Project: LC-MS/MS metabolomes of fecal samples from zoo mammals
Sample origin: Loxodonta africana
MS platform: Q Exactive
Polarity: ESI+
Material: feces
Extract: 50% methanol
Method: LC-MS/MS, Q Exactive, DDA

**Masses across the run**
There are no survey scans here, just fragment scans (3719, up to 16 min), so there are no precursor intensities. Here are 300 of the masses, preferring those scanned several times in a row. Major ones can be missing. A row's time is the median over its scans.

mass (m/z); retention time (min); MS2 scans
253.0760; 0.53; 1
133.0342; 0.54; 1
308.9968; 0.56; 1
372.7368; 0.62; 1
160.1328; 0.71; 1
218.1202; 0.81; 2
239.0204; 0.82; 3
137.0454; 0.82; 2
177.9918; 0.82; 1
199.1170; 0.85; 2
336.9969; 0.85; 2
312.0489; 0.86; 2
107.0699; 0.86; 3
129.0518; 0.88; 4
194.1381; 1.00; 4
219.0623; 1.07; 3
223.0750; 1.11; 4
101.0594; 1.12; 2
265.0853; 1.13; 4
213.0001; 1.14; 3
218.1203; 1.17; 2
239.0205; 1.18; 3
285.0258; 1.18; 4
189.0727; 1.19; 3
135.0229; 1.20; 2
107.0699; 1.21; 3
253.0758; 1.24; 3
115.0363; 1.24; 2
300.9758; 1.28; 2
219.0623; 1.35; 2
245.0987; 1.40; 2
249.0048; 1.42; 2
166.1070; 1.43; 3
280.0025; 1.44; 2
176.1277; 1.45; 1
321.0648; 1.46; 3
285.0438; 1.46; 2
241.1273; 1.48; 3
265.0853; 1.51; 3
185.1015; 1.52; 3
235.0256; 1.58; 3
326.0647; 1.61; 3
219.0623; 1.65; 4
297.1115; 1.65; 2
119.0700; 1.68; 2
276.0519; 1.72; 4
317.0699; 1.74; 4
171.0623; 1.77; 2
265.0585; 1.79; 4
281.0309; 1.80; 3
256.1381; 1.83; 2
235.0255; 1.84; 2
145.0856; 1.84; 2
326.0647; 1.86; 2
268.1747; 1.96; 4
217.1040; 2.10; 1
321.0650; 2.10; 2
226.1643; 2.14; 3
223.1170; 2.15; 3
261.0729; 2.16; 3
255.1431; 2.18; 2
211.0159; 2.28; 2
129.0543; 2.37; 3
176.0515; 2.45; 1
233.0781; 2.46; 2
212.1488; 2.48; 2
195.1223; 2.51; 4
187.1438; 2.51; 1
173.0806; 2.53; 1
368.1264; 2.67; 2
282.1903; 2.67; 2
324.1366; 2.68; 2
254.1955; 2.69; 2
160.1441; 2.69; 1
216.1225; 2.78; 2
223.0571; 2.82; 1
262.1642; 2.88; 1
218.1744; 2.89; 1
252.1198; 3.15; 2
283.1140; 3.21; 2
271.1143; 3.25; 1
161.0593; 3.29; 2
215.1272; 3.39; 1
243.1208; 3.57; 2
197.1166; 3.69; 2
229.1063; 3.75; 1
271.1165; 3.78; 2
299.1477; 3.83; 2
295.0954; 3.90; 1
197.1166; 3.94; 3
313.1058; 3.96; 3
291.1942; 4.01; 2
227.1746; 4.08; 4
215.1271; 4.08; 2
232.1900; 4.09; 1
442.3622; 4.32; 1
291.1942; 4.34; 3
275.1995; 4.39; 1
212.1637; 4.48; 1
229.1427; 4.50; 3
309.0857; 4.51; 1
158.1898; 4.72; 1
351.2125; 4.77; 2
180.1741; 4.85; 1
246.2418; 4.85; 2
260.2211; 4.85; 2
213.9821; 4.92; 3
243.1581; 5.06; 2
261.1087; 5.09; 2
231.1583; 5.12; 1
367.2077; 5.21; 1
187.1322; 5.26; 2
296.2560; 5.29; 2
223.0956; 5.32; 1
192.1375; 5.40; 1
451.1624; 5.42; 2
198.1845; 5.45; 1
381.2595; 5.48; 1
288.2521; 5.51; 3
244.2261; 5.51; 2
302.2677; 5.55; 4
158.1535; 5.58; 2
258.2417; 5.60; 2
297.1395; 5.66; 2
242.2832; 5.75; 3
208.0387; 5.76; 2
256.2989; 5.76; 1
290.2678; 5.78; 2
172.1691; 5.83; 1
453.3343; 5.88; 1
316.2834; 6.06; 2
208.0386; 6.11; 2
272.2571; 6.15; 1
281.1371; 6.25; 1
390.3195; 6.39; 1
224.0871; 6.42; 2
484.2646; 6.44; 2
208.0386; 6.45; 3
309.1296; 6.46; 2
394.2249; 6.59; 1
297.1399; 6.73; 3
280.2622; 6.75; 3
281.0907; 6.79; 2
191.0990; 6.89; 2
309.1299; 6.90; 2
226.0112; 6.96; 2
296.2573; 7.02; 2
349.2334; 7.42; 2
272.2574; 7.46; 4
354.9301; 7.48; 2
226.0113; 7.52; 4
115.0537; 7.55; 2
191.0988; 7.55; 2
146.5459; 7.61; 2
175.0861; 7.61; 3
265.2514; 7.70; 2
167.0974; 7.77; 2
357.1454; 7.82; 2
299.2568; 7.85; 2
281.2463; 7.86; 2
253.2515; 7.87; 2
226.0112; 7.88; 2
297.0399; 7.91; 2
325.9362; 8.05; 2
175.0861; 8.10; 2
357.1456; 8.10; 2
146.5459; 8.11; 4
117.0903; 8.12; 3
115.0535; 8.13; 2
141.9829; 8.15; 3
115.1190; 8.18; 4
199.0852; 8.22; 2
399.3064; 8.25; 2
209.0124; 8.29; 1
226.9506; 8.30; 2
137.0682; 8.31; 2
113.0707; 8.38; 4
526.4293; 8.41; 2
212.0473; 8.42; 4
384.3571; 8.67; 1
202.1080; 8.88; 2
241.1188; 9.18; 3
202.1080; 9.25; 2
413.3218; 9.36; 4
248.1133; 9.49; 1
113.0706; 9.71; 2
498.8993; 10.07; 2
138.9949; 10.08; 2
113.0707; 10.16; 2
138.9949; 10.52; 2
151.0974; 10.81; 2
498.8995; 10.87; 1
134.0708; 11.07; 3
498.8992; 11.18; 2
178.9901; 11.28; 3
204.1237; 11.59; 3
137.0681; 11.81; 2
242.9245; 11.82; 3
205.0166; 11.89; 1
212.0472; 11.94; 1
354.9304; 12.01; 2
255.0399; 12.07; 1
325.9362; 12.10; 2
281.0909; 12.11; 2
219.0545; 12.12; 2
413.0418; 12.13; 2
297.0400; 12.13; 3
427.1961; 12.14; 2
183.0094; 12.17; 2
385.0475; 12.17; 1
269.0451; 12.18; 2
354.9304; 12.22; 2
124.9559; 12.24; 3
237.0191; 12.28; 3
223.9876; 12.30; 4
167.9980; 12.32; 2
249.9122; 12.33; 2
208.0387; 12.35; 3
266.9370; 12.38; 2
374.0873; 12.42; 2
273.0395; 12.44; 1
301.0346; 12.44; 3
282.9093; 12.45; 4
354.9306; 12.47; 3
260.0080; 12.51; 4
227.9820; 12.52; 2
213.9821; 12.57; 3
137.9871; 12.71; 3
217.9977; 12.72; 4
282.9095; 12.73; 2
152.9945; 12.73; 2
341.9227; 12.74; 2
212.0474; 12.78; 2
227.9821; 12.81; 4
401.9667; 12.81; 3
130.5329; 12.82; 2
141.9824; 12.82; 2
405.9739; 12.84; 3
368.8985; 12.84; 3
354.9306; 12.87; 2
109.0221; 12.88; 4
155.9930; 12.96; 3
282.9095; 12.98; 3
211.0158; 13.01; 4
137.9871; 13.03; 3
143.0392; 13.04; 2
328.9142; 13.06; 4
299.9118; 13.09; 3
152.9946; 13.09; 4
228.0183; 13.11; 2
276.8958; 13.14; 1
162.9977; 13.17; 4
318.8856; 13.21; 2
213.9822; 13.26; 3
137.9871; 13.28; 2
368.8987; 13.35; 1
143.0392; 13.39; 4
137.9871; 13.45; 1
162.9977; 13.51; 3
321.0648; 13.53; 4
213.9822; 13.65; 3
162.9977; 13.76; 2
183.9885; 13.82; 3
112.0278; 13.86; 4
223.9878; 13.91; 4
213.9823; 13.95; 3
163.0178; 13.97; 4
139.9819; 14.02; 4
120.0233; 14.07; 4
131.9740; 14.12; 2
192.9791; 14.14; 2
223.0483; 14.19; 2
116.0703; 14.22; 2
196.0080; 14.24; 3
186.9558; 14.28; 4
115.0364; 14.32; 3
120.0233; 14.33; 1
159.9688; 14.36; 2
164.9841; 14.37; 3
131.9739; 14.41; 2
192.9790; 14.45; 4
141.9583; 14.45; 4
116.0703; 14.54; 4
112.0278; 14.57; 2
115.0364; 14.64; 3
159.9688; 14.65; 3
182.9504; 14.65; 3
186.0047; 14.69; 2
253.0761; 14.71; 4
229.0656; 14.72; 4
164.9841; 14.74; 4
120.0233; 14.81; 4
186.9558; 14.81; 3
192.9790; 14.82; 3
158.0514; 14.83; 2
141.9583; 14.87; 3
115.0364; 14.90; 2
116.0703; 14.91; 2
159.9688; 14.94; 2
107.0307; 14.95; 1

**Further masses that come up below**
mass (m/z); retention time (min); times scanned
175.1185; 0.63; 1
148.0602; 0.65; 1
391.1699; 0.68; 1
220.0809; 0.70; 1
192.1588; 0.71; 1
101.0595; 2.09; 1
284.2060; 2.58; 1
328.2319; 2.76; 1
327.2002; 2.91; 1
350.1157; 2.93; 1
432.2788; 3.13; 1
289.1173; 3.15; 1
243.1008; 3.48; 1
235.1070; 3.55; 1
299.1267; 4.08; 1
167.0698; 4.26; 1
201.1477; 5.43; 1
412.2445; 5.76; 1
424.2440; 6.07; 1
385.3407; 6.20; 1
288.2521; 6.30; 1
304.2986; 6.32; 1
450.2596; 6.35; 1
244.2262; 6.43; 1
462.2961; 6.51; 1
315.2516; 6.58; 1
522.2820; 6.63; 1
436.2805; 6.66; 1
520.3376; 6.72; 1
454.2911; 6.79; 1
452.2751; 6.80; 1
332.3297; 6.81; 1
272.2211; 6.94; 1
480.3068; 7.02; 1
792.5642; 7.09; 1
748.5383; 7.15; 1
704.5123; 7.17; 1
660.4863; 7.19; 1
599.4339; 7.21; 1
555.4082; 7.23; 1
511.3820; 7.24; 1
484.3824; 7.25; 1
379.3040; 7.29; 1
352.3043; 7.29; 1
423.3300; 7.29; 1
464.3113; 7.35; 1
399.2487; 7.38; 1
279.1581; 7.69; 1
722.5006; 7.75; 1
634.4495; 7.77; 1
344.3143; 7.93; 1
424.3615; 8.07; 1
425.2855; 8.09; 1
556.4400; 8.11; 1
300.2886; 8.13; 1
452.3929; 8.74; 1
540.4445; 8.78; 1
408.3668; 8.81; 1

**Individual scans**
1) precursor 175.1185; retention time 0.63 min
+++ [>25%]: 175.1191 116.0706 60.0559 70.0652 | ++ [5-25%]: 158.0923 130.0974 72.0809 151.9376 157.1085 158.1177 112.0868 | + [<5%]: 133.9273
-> Putatively Arginine (C6H14N4O2, [M+H]+): N=C(N)NCCCC(N)C(=O)O. Compound class: Organic acids and derivatives > Carboxylic acids and derivatives.
Peak formulas, by exact mass: 175.1191: C6H15N4O2+ (precursor); 158.0923: C6H12N3O2+; 157.1085: C6H13N4O+; 130.0974: C5H12N3O+; 116.0706: C5H10NO2+; 112.0868: C5H10N3+; 72.0809: C4H10N+; 70.0652: C4H8N+

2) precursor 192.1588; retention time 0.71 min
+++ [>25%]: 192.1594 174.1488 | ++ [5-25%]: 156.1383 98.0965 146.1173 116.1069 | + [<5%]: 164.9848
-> Triisopropanolamine, C9H21NO3, [M+H]+, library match (level 2). SMILES CC(O)CN(CC(C)O)CC(C)O.
Peak formulas, by exact mass: 192.1594: C9H22NO3+ (precursor); 174.1488: C9H20NO2+; 156.1383: C9H18NO+; 116.1069: C6H14NO+; 98.0965: C6H12N+

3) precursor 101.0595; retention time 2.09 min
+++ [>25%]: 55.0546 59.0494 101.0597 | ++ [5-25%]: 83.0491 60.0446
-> Tentatively 5-valerolactone, O=C1CCCCO1 (C5H8O2, [M+H]+). Class: Lactones.
Ranked candidates for C5H8O2 [M+H]+: 5-valerolactone, O=C1CCCCO1 (0.64); Gamma-Valerolactone, CC1CCC(=O)O1 (0.05); something else (0.31)
Peak formulas, by exact mass: 101.0597: C5H9O2+ (precursor); 83.0491: C5H7O+; 59.0494: C3H7O+; 55.0546: C4H7+

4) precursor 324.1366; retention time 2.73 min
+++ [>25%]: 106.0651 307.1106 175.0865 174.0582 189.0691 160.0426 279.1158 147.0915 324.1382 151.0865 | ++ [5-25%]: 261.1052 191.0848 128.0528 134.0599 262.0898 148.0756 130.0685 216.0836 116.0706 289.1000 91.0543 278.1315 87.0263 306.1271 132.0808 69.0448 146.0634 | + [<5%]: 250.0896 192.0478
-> [M+H]+ of C15H21N3O3S, probably CC1(C)SC(CNC(=O)C(N)c2ccccc2)NC1C(=O)O. Class: Carboxylic acids and derivatives.
Ranked candidates for C15H21N3O3S [M+H]+: CC1(C)SC(CNC(=O)C(N)c2ccccc2)NC1C(=O)O (0.71); something else (0.29)
Peak formulas, by exact mass: 324.1382: C15H22N3O3S+ (precursor); 307.1106: C15H19N2O3S+; 306.1271: C15H20N3O2S+; 289.1000: C15H17N2O2S+; 279.1158: C14H19N2O2S+; 278.1315: C14H20N3OS+; 262.0898: C14H16NO2S+; 261.1052: C14H17N2OS+; 250.0896: C13H16NO2S+; 216.0836: C13H14NS+; 192.0478: C10H10NOS+; 191.0848: C7H15N2O2S+; 189.0691: C7H13N2O2S+; 175.0865: C10H11N2O+; 174.0582: C7H12NO2S+; 160.0426: C6H10NO2S+; 151.0865: C8H11N2O+; 148.0756: C9H10NO+; 147.0915: C9H11N2+; 146.0634: C6H12NOS+; 134.0599: C8H8NO+; 132.0808: C9H10N+; 130.0685: C6H12NS+; 128.0528: C6H10NS+; 116.0706: C5H10NO2+; 106.0651: C7H8N+; 91.0543: C7H7+ benzyl/tropylium; 87.0263: C4H7S+; 69.0448: C3H5N2+

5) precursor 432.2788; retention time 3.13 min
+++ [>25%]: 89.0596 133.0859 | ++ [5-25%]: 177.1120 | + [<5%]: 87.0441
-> [M+NH4]+ of C18H38O10, probably Nonaethylene glycol, OCCOCCOCCOCCOCCOCCOCCOCCOCCO. Class: Organooxygen compounds.
Ranked candidates for C18H38O10 [M+NH4]+: Nonaethylene glycol, OCCOCCOCCOCCOCCOCCOCCOCCOCCO (0.87); something else (0.13)
Peak formulas, by exact mass: 177.1120: C8H17O4+; 133.0859: C6H13O3+; 89.0596: C4H9O2+; 87.0441: C4H7O2+

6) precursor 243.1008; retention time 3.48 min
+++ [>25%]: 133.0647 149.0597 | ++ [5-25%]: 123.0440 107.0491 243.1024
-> Tentative: Equol (C15H14O3, [M+H]+), Oc1ccc(C2COc3cc(O)ccc3C2)cc1, or a close isomer. Class: Phenylpropanoids and polyketides / Isoflavonoids.
Peak formulas, by exact mass: 243.1024: C15H15O3+ (precursor); 149.0597: C9H9O2+; 133.0647: C9H9O+; 123.0440: C7H7O2+; 107.0491: C7H7O+

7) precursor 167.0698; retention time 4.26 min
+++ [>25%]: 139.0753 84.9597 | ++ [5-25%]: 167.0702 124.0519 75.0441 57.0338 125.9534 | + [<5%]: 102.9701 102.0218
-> Tentatively 3,4-Dimethoxybenzaldehyde, COc1ccc(C=O)cc1OC (C9H10O3, [M+H]+).
Ranked candidates for C9H10O3 [M+H]+: 3,4-Dimethoxybenzaldehyde, COc1ccc(C=O)cc1OC (0.51); 3,5-Dimethoxybenzaldehyde, COc1cc(C=O)cc(OC)c1 (0.12); something else (0.37)
Peak formulas, by exact mass: 167.0702: C9H11O3+ (precursor); 139.0753: C8H11O2+; 75.0441: C3H7O2+; 57.0338: C3H5O+

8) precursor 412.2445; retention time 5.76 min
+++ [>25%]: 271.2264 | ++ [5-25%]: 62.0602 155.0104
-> Lipid: LPE 13:0 (C18H38NO7P, [M+H]+).
Peak formulas, by exact mass: 271.2264: C16H31O3+; 155.0104: C3H8O5P+; 62.0602: C2H8NO+

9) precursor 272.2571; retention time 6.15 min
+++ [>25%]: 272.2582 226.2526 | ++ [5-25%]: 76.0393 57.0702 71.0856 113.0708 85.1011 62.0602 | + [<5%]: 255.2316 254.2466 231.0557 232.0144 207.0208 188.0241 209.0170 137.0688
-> [M+H]+ of C16H33NO2; a weak lead is 2-(tetradecylamino)acetic acid, CCCCCCCCCCCCCCNCC(=O)O or something close to it. Class: Carboxylic acids and derivatives.
Peak formulas, by exact mass: 272.2582: C16H34NO2+ (precursor); 255.2316: C16H31O2+; 226.2526: C15H32N+; 85.1011: C6H13+; 76.0393: C2H6NO2+; 71.0856: C5H11+; 62.0602: C2H8NO+; 57.0702: C4H9+

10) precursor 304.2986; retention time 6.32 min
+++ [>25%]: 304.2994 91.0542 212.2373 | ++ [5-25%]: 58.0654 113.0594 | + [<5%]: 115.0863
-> [M]+ of C21H38N: Benzododecinium, CCCCCCCCCCCC[N+](C)(C)Cc1ccccc1, or an isomer much like it. Class: Benzene and substituted derivatives.
Peak formulas, by exact mass: 304.2994: C21H38N+ (precursor); 212.2373: C14H30N+; 91.0542: C7H7+; 58.0654: C3H8N+

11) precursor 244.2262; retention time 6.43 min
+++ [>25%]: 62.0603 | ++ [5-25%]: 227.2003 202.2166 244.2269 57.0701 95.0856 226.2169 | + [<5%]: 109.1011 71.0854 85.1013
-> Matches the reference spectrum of N-lauroylethanolamine. Formula C14H29NO2, ion [M+H]+, structure C(CCC)CCCCCCCC(=O)NCCO. Shorthand NAE 12:0. The spectrum does not place double bonds or branches. (Organic nitrogen compounds > Organonitrogen compounds).
Peak formulas, by exact mass: 244.2269: C14H30NO2+ (precursor); 227.2003: C14H27O2+; 226.2169: C14H28NO+; 109.1011: C8H13+; 95.0856: C7H11+; 71.0854: C5H11+; 62.0603: C2H8NO+; 57.0701: C4H9+

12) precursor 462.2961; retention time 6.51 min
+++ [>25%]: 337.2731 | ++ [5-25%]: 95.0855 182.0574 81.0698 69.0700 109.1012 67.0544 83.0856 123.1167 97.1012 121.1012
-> Probably LPE O-18:3, C23H44NO6P, as [M+H]+.
Peak formulas, by exact mass: 337.2731: C21H37O3+; 182.0574: C5H13NO4P+; 123.1167: C9H15+; 121.1012: C9H13+; 109.1012: C8H13+; 97.1012: C7H13+; 95.0855: C7H11+; 83.0856: C6H11+; 81.0698: C6H9+; 69.0700: C5H9+; 67.0544: C5H7+

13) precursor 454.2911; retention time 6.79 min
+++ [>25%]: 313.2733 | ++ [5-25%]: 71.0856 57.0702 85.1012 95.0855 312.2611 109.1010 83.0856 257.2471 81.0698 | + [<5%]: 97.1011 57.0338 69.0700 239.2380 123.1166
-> lysophosphatidylethanolamine; LPE 16:0; C21H44NO7P; [M+H]+.
Peak formulas, by exact mass: 313.2733: C19H37O3+; 257.2471: C16H33O2+; 123.1166: C9H15+; 109.1010: C8H13+; 97.1011: C7H13+; 95.0855: C7H11+; 85.1012: C6H13+; 83.0856: C6H11+; 81.0698: C6H9+; 71.0856: C5H11+; 69.0700: C5H9+; 57.0702: C4H9+; 57.0338: C3H5O+

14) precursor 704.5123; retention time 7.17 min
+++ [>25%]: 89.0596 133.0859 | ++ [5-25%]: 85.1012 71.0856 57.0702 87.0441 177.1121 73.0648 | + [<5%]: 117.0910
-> [M+NH4]+ of C34H70O13; a weak lead is CCCCCCCCCCOCCOCCOCCOCCOCCOCCOCCOCCOCCOCCOCCOCCO or something close to it. Class: Organooxygen compounds.
Peak formulas, by exact mass: 177.1121: C8H17O4+; 133.0859: C6H13O3+; 117.0910: C6H13O2+; 89.0596: C4H9O2+; 87.0441: C4H7O2+; 85.1012: C6H13+; 73.0648: C4H9O+; 71.0856: C5H11+; 57.0702: C4H9+

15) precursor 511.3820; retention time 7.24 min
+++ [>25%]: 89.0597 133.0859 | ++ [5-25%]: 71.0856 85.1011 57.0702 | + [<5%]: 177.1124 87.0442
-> [M+H]+ of C26H54O9; a weak lead is CCCCCCCCCCOCCOCCOCCOCCOCCOCCOCCOCCO or something close to it. Class: Organooxygen compounds.
Peak formulas, by exact mass: 177.1124: C8H17O4+; 133.0859: C6H13O3+; 89.0597: C4H9O2+; 87.0442: C4H7O2+; 85.1011: C6H13+; 71.0856: C5H11+; 57.0702: C4H9+

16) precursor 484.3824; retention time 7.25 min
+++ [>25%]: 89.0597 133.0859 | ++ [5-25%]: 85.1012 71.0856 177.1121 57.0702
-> [M+NH4]+ of C24H50O8; a weak lead is CCCCCCCCCCOCCOCCOCCOCCOCCOCCOCCO or something close to it. Class: Organooxygen compounds.
Peak formulas, by exact mass: 177.1121: C8H17O4+; 133.0859: C6H13O3+; 89.0597: C4H9O2+; 85.1012: C6H13+; 71.0856: C5H11+; 57.0702: C4H9+

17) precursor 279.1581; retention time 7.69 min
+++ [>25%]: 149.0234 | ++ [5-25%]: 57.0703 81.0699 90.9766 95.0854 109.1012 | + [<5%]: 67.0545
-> [M+H]+ of C16H22O4; a weak lead is Dibutyl phthalate, CCCCOC(=O)c1ccccc1C(=O)OCCCC or something close to it. Class: Benzene and substituted derivatives.
Peak formulas, by exact mass: 149.0234: C8H5O3+; 109.1012: C8H13+; 95.0854: C7H11+; 81.0699: C6H9+; 67.0545: C5H7+; 57.0703: C4H9+

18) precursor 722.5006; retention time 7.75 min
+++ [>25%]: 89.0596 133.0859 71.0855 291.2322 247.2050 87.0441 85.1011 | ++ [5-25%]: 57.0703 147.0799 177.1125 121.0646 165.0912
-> [M+NH4]+ of C37H68O12; a weak lead is CCCCCCCCCc1ccc(OCCOCCOCCOCCOCCOCCOCCOCCOCCOCCOCCO)cc1 or something close to it. Class: Phenol ethers.
Ranked candidates for C37H68O12 [M+NH4]+: CCCCCCCCCc1ccc(OCCOCCOCCOCCOCCOCCOCCOCCOCCOCCOCCO)cc1 (0.37); CCCCCCC(C)(C)c1ccc(OCCOCCOCCOCCOCCOCCOCCOCCOCCOCCOCCO)cc1 (0.11); CCC(C)CCC(CC)c1ccc(OCCOCCOCCOCCOCCOCCOCCOCCOCCOCCOCCO)cc1 (0.06); something else (0.46)
Peak formulas, by exact mass: 291.2322: C19H31O2+; 247.2050: C17H27O+; 177.1125: C8H17O4+; 165.0912: C10H13O2+; 147.0799: C10H11O+; 133.0859: C6H13O3+; 121.0646: C8H9O+; 89.0596: C4H9O2+; 87.0441: C4H7O2+; 85.1011: C6H13+; 71.0855: C5H11+; 57.0703: C4H9+

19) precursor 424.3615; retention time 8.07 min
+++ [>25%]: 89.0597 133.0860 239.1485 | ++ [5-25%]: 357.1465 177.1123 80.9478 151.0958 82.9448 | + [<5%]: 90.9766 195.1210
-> [M+NH4]+ of C22H46O6; probably Laureth-5, CCCCCCCCCCCCOCCOCCOCCOCCOCCO or a near isomer. Class: Organooxygen compounds.
Ranked candidates for C22H46O6 [M+NH4]+: Laureth-5, CCCCCCCCCCCCOCCOCCOCCOCCOCCO (0.48); CCCCCCCCCCC(C)OCCOCCOCCOCCOCCO (0.17); CCCCCCCCCC(CC)OCCOCCOCCOCCOCCO (0.09); CCCCCCCC(CCCC)OCCOCCOCCOCCOCCO (0.04); something else (0.22)
Peak formulas, by exact mass: 239.1485: C10H23O6+; 151.0958: C6H15O4+

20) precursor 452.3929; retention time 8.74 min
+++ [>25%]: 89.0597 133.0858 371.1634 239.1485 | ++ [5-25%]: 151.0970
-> [M+NH4]+ of C24H50O6; a weak lead is CCCCCCCCCCCCCCOCCOCCOCCOCCOCCO or something close to it. Class: Organooxygen compounds.
Peak formulas, by exact mass: 239.1485: C10H23O6+; 151.0970: C6H15O4+

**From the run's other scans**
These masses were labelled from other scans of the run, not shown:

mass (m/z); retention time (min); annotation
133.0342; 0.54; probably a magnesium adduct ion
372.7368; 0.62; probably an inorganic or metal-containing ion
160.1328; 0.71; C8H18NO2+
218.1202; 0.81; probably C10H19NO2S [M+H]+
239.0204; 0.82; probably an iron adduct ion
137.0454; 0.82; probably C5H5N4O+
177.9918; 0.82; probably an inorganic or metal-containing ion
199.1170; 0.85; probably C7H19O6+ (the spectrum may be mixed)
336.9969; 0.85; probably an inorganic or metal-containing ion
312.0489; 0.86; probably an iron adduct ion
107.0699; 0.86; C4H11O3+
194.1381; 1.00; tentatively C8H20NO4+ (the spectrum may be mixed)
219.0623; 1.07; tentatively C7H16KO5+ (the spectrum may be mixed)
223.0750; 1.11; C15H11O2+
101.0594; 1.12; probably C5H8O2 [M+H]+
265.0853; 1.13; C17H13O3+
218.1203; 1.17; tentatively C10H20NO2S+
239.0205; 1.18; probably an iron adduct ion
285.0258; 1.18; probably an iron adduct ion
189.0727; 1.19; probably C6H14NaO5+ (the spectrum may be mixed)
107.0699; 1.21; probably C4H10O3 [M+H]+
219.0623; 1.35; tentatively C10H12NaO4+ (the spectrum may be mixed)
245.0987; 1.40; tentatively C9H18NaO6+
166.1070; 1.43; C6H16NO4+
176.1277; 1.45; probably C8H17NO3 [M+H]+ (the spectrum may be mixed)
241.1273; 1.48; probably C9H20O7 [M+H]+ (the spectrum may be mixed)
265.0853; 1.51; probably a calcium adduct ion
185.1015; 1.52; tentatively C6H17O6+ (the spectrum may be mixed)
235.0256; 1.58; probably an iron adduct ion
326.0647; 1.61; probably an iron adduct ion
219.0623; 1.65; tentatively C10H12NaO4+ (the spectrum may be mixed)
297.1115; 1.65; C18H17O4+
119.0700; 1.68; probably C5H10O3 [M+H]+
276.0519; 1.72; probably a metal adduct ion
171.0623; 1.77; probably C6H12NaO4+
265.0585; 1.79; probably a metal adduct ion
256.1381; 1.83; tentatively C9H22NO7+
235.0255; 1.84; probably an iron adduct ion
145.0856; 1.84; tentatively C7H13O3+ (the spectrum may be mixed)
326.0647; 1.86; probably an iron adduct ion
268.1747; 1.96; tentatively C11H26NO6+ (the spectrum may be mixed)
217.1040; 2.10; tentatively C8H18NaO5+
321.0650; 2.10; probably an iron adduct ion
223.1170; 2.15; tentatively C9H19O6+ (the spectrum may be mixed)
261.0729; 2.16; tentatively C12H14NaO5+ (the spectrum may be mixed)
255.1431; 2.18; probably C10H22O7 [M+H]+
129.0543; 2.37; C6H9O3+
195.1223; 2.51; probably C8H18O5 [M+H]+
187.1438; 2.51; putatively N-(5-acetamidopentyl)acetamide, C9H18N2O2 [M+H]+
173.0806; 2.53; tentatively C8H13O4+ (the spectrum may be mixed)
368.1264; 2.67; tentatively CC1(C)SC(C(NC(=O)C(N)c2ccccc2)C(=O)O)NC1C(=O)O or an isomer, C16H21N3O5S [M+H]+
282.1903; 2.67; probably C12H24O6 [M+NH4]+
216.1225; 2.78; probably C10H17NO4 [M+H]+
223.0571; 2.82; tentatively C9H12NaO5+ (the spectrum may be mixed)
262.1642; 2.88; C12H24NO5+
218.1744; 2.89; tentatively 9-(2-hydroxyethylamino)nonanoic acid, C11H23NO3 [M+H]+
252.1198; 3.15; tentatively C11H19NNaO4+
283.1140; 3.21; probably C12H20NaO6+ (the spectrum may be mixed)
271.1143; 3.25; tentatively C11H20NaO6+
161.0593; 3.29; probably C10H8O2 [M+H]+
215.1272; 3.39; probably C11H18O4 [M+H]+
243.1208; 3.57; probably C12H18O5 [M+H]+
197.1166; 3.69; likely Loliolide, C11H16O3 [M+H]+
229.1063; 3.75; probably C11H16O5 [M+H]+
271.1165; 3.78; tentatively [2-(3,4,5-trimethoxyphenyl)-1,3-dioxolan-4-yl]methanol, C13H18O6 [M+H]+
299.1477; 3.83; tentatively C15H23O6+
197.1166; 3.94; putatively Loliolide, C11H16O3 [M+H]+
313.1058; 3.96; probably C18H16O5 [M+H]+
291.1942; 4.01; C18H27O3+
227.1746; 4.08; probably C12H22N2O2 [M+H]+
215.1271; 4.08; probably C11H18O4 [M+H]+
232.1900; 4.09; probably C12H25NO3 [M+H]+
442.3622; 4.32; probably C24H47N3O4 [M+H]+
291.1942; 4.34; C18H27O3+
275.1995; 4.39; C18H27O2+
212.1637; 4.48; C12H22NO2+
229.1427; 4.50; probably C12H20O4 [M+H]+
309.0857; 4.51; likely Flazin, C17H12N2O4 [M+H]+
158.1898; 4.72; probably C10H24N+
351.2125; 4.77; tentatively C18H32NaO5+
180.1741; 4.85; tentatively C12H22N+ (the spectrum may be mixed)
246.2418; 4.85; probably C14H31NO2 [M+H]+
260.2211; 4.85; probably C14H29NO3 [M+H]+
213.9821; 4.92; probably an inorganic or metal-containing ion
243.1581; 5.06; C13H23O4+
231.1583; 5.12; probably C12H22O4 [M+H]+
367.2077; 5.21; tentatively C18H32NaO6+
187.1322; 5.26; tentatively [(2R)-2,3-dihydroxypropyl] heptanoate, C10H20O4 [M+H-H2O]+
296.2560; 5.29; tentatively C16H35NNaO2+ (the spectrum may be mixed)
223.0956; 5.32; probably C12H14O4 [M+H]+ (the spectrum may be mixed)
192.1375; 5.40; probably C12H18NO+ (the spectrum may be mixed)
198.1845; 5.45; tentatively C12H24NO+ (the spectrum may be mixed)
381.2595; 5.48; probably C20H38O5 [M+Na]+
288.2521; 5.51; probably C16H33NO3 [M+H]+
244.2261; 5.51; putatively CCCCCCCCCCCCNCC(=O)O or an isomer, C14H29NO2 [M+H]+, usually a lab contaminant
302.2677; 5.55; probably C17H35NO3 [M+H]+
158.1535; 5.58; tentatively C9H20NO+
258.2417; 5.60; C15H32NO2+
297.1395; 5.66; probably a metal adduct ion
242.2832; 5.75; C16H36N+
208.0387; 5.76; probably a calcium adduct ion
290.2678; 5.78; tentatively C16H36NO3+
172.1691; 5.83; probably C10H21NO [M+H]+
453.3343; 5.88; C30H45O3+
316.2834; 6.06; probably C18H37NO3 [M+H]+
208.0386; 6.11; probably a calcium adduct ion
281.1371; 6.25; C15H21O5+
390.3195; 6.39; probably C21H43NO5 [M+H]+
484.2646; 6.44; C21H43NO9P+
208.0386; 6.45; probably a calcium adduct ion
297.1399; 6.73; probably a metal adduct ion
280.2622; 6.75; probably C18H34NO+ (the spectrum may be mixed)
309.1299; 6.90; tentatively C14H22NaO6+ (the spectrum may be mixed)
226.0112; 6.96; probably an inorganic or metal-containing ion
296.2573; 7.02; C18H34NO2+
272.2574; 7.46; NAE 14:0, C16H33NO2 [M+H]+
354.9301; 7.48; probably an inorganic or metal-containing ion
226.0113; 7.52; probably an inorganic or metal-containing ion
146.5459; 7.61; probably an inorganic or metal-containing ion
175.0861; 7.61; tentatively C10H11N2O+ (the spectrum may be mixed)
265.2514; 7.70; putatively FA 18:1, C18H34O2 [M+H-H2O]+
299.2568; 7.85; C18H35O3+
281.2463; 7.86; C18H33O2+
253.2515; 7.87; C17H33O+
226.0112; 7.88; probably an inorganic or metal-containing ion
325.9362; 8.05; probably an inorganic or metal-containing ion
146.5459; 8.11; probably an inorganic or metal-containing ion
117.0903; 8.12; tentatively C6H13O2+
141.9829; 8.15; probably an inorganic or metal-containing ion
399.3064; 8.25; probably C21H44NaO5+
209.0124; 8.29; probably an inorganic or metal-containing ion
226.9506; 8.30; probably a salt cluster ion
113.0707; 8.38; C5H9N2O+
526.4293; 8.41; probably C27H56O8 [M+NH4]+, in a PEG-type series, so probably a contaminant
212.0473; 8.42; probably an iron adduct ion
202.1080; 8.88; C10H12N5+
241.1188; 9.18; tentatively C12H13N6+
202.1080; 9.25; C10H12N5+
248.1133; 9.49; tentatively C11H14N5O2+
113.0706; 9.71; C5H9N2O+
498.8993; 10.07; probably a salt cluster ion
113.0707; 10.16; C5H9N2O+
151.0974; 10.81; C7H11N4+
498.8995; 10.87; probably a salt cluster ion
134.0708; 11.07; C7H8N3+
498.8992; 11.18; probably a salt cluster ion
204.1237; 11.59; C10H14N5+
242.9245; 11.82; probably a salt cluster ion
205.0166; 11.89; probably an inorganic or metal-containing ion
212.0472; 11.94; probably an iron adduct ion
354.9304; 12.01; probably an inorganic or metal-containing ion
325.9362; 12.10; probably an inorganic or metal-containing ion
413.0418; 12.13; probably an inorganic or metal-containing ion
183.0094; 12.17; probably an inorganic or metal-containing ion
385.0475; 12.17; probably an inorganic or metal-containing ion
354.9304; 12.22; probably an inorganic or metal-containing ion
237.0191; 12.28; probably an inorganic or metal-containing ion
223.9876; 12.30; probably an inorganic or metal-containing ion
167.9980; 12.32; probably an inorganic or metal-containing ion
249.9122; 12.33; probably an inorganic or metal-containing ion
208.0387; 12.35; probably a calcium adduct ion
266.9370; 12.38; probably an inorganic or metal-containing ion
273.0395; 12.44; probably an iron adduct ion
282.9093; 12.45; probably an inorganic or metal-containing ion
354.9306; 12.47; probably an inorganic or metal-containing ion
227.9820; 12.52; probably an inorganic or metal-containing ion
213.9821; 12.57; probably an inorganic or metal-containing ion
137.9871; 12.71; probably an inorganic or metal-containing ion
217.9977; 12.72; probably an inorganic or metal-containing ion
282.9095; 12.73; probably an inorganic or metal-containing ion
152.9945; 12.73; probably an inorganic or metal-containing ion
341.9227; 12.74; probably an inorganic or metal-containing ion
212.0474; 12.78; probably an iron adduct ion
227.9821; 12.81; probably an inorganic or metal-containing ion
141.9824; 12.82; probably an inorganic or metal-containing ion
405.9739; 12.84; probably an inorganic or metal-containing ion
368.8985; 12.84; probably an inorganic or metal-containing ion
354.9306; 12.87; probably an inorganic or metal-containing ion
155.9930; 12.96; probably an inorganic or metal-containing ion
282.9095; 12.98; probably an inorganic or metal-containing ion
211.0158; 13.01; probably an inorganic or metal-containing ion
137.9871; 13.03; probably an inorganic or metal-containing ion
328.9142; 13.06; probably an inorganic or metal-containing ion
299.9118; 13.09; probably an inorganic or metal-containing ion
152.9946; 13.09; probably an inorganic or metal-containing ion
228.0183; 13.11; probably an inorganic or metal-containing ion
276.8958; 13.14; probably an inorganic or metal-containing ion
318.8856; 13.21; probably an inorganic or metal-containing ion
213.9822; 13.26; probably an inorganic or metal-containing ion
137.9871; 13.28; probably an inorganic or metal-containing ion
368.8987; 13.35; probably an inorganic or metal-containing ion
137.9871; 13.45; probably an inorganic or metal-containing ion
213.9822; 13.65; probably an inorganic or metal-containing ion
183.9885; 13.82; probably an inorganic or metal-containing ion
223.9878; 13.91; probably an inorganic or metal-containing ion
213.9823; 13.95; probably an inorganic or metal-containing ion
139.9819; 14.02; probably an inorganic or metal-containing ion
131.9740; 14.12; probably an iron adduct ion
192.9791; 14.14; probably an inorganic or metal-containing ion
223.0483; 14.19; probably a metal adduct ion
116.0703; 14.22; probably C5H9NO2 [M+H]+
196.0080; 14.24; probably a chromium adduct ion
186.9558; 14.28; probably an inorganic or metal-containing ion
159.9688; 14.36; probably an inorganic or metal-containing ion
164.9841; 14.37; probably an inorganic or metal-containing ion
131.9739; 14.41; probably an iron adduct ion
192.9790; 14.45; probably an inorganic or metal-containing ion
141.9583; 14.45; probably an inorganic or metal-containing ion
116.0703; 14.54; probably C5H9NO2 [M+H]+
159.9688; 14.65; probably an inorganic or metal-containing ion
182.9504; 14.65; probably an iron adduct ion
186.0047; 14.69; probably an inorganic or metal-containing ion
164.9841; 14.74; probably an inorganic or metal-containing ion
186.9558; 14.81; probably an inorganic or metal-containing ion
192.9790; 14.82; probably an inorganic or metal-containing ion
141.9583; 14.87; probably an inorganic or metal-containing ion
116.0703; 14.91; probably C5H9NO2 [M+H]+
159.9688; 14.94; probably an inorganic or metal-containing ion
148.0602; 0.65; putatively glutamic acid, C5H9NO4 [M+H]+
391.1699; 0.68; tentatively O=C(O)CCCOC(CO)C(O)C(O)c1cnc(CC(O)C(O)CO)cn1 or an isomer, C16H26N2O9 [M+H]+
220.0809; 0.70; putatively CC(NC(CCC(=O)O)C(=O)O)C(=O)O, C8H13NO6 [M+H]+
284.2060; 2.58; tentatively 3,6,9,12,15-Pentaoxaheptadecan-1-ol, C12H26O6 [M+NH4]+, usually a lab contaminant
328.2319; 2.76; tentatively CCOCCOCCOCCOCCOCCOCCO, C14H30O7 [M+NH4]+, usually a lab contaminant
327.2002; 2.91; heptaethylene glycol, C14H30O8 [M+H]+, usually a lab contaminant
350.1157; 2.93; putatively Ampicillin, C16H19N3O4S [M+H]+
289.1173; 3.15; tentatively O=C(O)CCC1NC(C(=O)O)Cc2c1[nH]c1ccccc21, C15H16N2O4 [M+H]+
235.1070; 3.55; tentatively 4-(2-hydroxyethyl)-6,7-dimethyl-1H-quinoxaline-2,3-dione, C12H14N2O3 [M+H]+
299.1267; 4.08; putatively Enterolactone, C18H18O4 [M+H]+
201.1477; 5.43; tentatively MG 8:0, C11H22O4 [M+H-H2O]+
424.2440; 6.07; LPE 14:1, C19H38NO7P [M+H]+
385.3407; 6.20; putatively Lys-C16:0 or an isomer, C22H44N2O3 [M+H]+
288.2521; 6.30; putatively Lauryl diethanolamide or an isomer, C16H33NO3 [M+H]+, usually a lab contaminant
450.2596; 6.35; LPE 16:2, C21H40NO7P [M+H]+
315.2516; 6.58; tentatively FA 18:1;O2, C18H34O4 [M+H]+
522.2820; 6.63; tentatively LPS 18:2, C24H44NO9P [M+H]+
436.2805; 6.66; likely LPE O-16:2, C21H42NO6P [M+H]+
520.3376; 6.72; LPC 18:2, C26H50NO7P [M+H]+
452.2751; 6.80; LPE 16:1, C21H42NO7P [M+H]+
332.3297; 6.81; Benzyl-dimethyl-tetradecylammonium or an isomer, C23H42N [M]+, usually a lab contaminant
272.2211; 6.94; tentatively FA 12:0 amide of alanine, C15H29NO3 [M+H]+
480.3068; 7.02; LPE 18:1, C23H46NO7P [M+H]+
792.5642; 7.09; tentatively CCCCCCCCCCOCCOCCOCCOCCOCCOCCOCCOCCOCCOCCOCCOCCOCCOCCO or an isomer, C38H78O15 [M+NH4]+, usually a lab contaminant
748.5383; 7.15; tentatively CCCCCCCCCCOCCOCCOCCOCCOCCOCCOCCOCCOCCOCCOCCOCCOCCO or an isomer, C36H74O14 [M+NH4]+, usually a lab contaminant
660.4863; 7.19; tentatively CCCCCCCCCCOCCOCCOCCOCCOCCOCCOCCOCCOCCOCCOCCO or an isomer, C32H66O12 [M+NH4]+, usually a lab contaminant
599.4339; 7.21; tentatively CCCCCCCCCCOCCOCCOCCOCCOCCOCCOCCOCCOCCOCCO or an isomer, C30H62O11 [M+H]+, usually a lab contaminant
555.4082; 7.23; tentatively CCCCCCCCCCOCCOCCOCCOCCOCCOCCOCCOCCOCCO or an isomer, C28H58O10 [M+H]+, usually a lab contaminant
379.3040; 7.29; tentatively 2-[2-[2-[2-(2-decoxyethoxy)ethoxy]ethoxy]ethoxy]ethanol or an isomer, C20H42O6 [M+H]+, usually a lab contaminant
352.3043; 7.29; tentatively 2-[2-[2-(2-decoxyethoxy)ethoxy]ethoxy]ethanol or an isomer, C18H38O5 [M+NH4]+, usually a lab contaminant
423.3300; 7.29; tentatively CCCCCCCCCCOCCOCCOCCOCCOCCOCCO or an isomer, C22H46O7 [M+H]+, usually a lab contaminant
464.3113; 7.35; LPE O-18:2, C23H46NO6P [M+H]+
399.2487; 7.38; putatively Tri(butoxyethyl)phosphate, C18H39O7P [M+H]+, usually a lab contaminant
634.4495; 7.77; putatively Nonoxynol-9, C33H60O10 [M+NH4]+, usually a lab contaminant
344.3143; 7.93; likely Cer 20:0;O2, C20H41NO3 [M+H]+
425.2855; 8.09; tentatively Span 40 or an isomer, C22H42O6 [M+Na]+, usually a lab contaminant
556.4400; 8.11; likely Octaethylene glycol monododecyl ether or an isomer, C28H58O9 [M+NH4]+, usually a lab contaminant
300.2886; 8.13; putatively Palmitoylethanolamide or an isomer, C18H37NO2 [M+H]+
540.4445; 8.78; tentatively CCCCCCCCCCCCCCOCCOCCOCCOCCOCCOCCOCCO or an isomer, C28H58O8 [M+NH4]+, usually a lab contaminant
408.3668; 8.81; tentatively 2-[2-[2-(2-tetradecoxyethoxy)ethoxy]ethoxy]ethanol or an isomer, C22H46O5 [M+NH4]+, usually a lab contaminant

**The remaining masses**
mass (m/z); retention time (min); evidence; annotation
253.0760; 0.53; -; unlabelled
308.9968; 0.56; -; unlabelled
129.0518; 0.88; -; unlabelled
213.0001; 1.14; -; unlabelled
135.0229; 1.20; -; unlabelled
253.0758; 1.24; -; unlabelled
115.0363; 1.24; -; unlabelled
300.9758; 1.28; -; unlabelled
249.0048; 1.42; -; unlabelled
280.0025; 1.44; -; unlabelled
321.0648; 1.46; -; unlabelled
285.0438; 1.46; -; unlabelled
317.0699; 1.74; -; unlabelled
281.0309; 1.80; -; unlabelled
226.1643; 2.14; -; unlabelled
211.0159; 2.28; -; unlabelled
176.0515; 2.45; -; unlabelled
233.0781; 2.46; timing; probably [M+K]+ of the molecule that gives 195.1223 (C8H18O5)
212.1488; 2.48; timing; probably [M+NH4]+ of the molecule that gives 195.1223 (C8H18O5)
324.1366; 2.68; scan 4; likely CC1(C)SC(CNC(=O)C(N)c2ccccc2)NC1C(=O)O, C15H21N3O3S [M+H]+
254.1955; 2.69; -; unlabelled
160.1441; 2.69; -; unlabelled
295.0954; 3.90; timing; probably [M+H-H2O]+ of the molecule that gives 313.1058 (C18H16O5)
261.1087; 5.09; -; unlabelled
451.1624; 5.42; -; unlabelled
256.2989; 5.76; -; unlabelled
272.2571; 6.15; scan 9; tentatively 2-(tetradecylamino)acetic acid or an isomer, C16H33NO2 [M+H]+
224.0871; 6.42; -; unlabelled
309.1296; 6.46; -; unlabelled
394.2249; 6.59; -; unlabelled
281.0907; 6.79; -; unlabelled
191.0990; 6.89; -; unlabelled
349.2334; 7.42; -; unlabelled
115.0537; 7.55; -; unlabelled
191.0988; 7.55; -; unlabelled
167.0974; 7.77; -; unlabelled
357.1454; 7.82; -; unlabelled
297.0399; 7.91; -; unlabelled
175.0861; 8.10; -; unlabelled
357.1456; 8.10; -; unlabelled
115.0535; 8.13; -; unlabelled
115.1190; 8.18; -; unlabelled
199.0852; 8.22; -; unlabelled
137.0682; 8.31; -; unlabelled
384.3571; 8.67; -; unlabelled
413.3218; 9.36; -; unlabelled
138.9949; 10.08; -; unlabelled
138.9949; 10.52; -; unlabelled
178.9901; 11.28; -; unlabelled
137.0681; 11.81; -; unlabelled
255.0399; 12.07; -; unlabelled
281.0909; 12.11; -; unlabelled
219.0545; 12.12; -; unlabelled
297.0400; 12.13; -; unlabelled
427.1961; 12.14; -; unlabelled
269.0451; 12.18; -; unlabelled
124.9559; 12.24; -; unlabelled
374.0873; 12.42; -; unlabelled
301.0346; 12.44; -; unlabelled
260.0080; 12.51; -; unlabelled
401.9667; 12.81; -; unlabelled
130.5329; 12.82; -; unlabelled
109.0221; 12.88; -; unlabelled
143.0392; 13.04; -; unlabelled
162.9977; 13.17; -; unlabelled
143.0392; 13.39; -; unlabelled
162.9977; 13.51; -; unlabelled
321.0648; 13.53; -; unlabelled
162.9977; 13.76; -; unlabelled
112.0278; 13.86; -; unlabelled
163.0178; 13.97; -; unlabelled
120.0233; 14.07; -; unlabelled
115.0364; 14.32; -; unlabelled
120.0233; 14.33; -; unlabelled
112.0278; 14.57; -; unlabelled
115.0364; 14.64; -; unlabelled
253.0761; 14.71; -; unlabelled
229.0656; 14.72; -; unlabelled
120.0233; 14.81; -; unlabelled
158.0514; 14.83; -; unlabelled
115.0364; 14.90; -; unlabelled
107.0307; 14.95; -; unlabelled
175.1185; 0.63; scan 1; putatively Arginine, C6H14N4O2 [M+H]+
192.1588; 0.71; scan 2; putatively Triisopropanolamine, C9H21NO3 [M+H]+, usually a lab contaminant
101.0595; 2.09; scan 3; tentatively 5-valerolactone, C5H8O2 [M+H]+
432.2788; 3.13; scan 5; likely Nonaethylene glycol, C18H38O10 [M+NH4]+, usually a lab contaminant
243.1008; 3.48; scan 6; tentatively Equol or an isomer, C15H14O3 [M+H]+
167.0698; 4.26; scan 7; tentatively 3,4-Dimethoxybenzaldehyde, C9H10O3 [M+H]+
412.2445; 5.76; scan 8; LPE 13:0, C18H38NO7P [M+H]+
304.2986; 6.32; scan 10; Benzododecinium or an isomer, C21H38N [M]+, usually a lab contaminant
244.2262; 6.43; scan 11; putatively N-lauroylethanolamine or an isomer, C14H29NO2 [M+H]+
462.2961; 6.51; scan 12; likely LPE O-18:3, C23H44NO6P [M+H]+
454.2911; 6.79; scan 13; LPE 16:0, C21H44NO7P [M+H]+
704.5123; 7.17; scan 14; tentatively CCCCCCCCCCOCCOCCOCCOCCOCCOCCOCCOCCOCCOCCOCCOCCO or an isomer, C34H70O13 [M+NH4]+, usually a lab contaminant
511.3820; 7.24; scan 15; tentatively CCCCCCCCCCOCCOCCOCCOCCOCCOCCOCCOCCO or an isomer, C26H54O9 [M+H]+, usually a lab contaminant
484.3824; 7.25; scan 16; tentatively CCCCCCCCCCOCCOCCOCCOCCOCCOCCOCCO or an isomer, C24H50O8 [M+NH4]+, usually a lab contaminant
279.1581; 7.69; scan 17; tentatively Dibutyl phthalate or an isomer, C16H22O4 [M+H]+, usually a lab contaminant
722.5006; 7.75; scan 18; tentatively CCCCCCCCCc1ccc(OCCOCCOCCOCCOCCOCCOCCOCCOCCOCCOCCO)cc1 or an isomer, C37H68O12 [M+NH4]+, usually a lab contaminant
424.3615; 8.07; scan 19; likely Laureth-5 or an isomer, C22H46O6 [M+NH4]+, usually a lab contaminant
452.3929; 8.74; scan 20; tentatively CCCCCCCCCCCCCCOCCOCCOCCOCCOCCO or an isomer, C24H50O6 [M+NH4]+, usually a lab contaminant

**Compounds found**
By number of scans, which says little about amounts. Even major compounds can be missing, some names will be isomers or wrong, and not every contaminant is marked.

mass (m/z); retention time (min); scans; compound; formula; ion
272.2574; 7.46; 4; NAE 14:0; C16H33NO2; [M+H]+
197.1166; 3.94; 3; putatively Loliolide; C11H16O3; [M+H]+
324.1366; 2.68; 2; likely CC1(C)SC(CNC(=O)C(N)c2ccccc2)NC1C(=O)O; C15H21N3O3S; [M+H]+
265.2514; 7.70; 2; putatively FA 18:1; C18H34O2; [M+H-H2O]+
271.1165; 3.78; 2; tentatively [2-(3,4,5-trimethoxyphenyl)-1,3-dioxolan-4-yl]methanol; C13H18O6; [M+H]+
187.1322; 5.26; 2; tentatively [(2R)-2,3-dihydroxypropyl] heptanoate; C10H20O4; [M+H-H2O]+
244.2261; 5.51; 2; putatively CCCCCCCCCCCCNCC(=O)O or an isomer, usually a lab contaminant; C14H29NO2; [M+H]+
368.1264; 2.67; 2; tentatively CC1(C)SC(C(NC(=O)C(N)c2ccccc2)C(=O)O)NC1C(=O)O or an isomer; C16H21N3O5S; [M+H]+
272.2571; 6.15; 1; tentatively 2-(tetradecylamino)acetic acid or an isomer; C16H33NO2; [M+H]+
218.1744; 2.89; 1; tentatively 9-(2-hydroxyethylamino)nonanoic acid; C11H23NO3; [M+H]+
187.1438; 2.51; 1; putatively N-(5-acetamidopentyl)acetamide; C9H18N2O2; [M+H]+
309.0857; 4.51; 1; likely Flazin; C17H12N2O4; [M+H]+
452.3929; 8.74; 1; tentatively CCCCCCCCCCCCCCOCCOCCOCCOCCOCCO or an isomer, usually a lab contaminant; C24H50O6; [M+NH4]+
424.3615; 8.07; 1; likely Laureth-5 or an isomer, usually a lab contaminant; C22H46O6; [M+NH4]+
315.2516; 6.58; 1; tentatively FA 18:1;O2; C18H34O4; [M+H]+
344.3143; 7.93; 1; likely Cer 20:0;O2; C20H41NO3; [M+H]+
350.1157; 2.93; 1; putatively Ampicillin; C16H19N3O4S; [M+H]+
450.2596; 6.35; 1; LPE 16:2; C21H40NO7P; [M+H]+
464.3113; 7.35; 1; LPE O-18:2; C23H46NO6P; [M+H]+
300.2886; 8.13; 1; putatively Palmitoylethanolamide or an isomer; C18H37NO2; [M+H]+
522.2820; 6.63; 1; tentatively LPS 18:2; C24H44NO9P; [M+H]+
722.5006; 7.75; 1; tentatively CCCCCCCCCc1ccc(OCCOCCOCCOCCOCCOCCOCCOCCOCCOCCOCCO)cc1 or an isomer, usually a lab contaminant; C37H68O12; [M+NH4]+
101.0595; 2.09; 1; tentatively 5-valerolactone; C5H8O2; [M+H]+
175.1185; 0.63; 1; putatively Arginine; C6H14N4O2; [M+H]+
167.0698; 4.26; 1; tentatively 3,4-Dimethoxybenzaldehyde; C9H10O3; [M+H]+
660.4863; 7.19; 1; tentatively CCCCCCCCCCOCCOCCOCCOCCOCCOCCOCCOCCOCCOCCOCCO or an isomer, usually a lab contaminant; C32H66O12; [M+NH4]+
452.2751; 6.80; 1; LPE 16:1; C21H42NO7P; [M+H]+
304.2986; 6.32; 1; Benzododecinium or an isomer, usually a lab contaminant; C21H38N; [M]+
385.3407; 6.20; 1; putatively Lys-C16:0 or an isomer; C22H44N2O3; [M+H]+
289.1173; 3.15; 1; tentatively O=C(O)CCC1NC(C(=O)O)Cc2c1[nH]c1ccccc21; C15H16N2O4; [M+H]+
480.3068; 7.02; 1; LPE 18:1; C23H46NO7P; [M+H]+
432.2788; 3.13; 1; likely Nonaethylene glycol, usually a lab contaminant; C18H38O10; [M+NH4]+
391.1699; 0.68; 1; tentatively O=C(O)CCCOC(CO)C(O)C(O)c1cnc(CC(O)C(O)CO)cn1 or an isomer; C16H26N2O9; [M+H]+
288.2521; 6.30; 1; putatively Lauryl diethanolamide or an isomer, usually a lab contaminant; C16H33NO3; [M+H]+
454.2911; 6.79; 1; LPE 16:0; C21H44NO7P; [M+H]+
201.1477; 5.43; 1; tentatively MG 8:0; C11H22O4; [M+H-H2O]+
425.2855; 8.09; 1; tentatively Span 40 or an isomer, usually a lab contaminant; C22H42O6; [M+Na]+
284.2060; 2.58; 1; tentatively 3,6,9,12,15-Pentaoxaheptadecan-1-ol, usually a lab contaminant; C12H26O6; [M+NH4]+
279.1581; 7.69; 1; tentatively Dibutyl phthalate or an isomer, usually a lab contaminant; C16H22O4; [M+H]+
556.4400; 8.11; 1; likely Octaethylene glycol monododecyl ether or an isomer, usually a lab contaminant; C28H58O9; [M+NH4]+
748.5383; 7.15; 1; tentatively CCCCCCCCCCOCCOCCOCCOCCOCCOCCOCCOCCOCCOCCOCCOCCOCCO or an isomer, usually a lab contaminant; C36H74O14; [M+NH4]+
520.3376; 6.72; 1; LPC 18:2; C26H50NO7P; [M+H]+
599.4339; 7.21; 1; tentatively CCCCCCCCCCOCCOCCOCCOCCOCCOCCOCCOCCOCCOCCO or an isomer, usually a lab contaminant; C30H62O11; [M+H]+
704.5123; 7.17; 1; tentatively CCCCCCCCCCOCCOCCOCCOCCOCCOCCOCCOCCOCCOCCOCCOCCO or an isomer, usually a lab contaminant; C34H70O13; [M+NH4]+
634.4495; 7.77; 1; putatively Nonoxynol-9, usually a lab contaminant; C33H60O10; [M+NH4]+
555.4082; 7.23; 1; tentatively CCCCCCCCCCOCCOCCOCCOCCOCCOCCOCCOCCOCCO or an isomer, usually a lab contaminant; C28H58O10; [M+H]+
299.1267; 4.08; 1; putatively Enterolactone; C18H18O4; [M+H]+
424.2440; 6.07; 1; LPE 14:1; C19H38NO7P; [M+H]+
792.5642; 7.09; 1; tentatively CCCCCCCCCCOCCOCCOCCOCCOCCOCCOCCOCCOCCOCCOCCOCCOCCOCCO or an isomer, usually a lab contaminant; C38H78O15; [M+NH4]+
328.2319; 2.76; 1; tentatively CCOCCOCCOCCOCCOCCOCCO, usually a lab contaminant; C14H30O7; [M+NH4]+
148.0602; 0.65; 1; putatively glutamic acid; C5H9NO4; [M+H]+
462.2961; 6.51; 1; likely LPE O-18:3; C23H44NO6P; [M+H]+
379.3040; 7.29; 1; tentatively 2-[2-[2-[2-(2-decoxyethoxy)ethoxy]ethoxy]ethoxy]ethanol or an isomer, usually a lab contaminant; C20H42O6; [M+H]+
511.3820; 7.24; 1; tentatively CCCCCCCCCCOCCOCCOCCOCCOCCOCCOCCOCCO or an isomer, usually a lab contaminant; C26H54O9; [M+H]+
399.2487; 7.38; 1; putatively Tri(butoxyethyl)phosphate, usually a lab contaminant; C18H39O7P; [M+H]+
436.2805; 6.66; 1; likely LPE O-16:2; C21H42NO6P; [M+H]+
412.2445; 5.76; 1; LPE 13:0; C18H38NO7P; [M+H]+
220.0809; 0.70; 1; putatively CC(NC(CCC(=O)O)C(=O)O)C(=O)O; C8H13NO6; [M+H]+
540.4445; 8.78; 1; tentatively CCCCCCCCCCCCCCOCCOCCOCCOCCOCCOCCOCCO or an isomer, usually a lab contaminant; C28H58O8; [M+NH4]+
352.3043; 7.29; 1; tentatively 2-[2-[2-(2-decoxyethoxy)ethoxy]ethoxy]ethanol or an isomer, usually a lab contaminant; C18H38O5; [M+NH4]+
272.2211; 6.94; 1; tentatively FA 12:0 amide of alanine; C15H29NO3; [M+H]+
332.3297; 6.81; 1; Benzyl-dimethyl-tetradecylammonium or an isomer, usually a lab contaminant; C23H42N; [M]+
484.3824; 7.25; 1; tentatively CCCCCCCCCCOCCOCCOCCOCCOCCOCCOCCO or an isomer, usually a lab contaminant; C24H50O8; [M+NH4]+
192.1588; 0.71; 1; putatively Triisopropanolamine, usually a lab contaminant; C9H21NO3; [M+H]+
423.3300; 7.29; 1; tentatively CCCCCCCCCCOCCOCCOCCOCCOCCOCCO or an isomer, usually a lab contaminant; C22H46O7; [M+H]+
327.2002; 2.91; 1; heptaethylene glycol, usually a lab contaminant; C14H30O8; [M+H]+
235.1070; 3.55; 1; tentatively 4-(2-hydroxyethyl)-6,7-dimethyl-1H-quinoxaline-2,3-dione; C12H14N2O3; [M+H]+
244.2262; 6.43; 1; putatively N-lauroylethanolamine or an isomer; C14H29NO2; [M+H]+
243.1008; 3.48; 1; tentatively Equol or an isomer; C15H14O3; [M+H]+
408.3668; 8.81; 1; tentatively 2-[2-[2-(2-tetradecoxyethoxy)ethoxy]ethoxy]ethanol or an isomer, usually a lab contaminant; C22H46O5; [M+NH4]+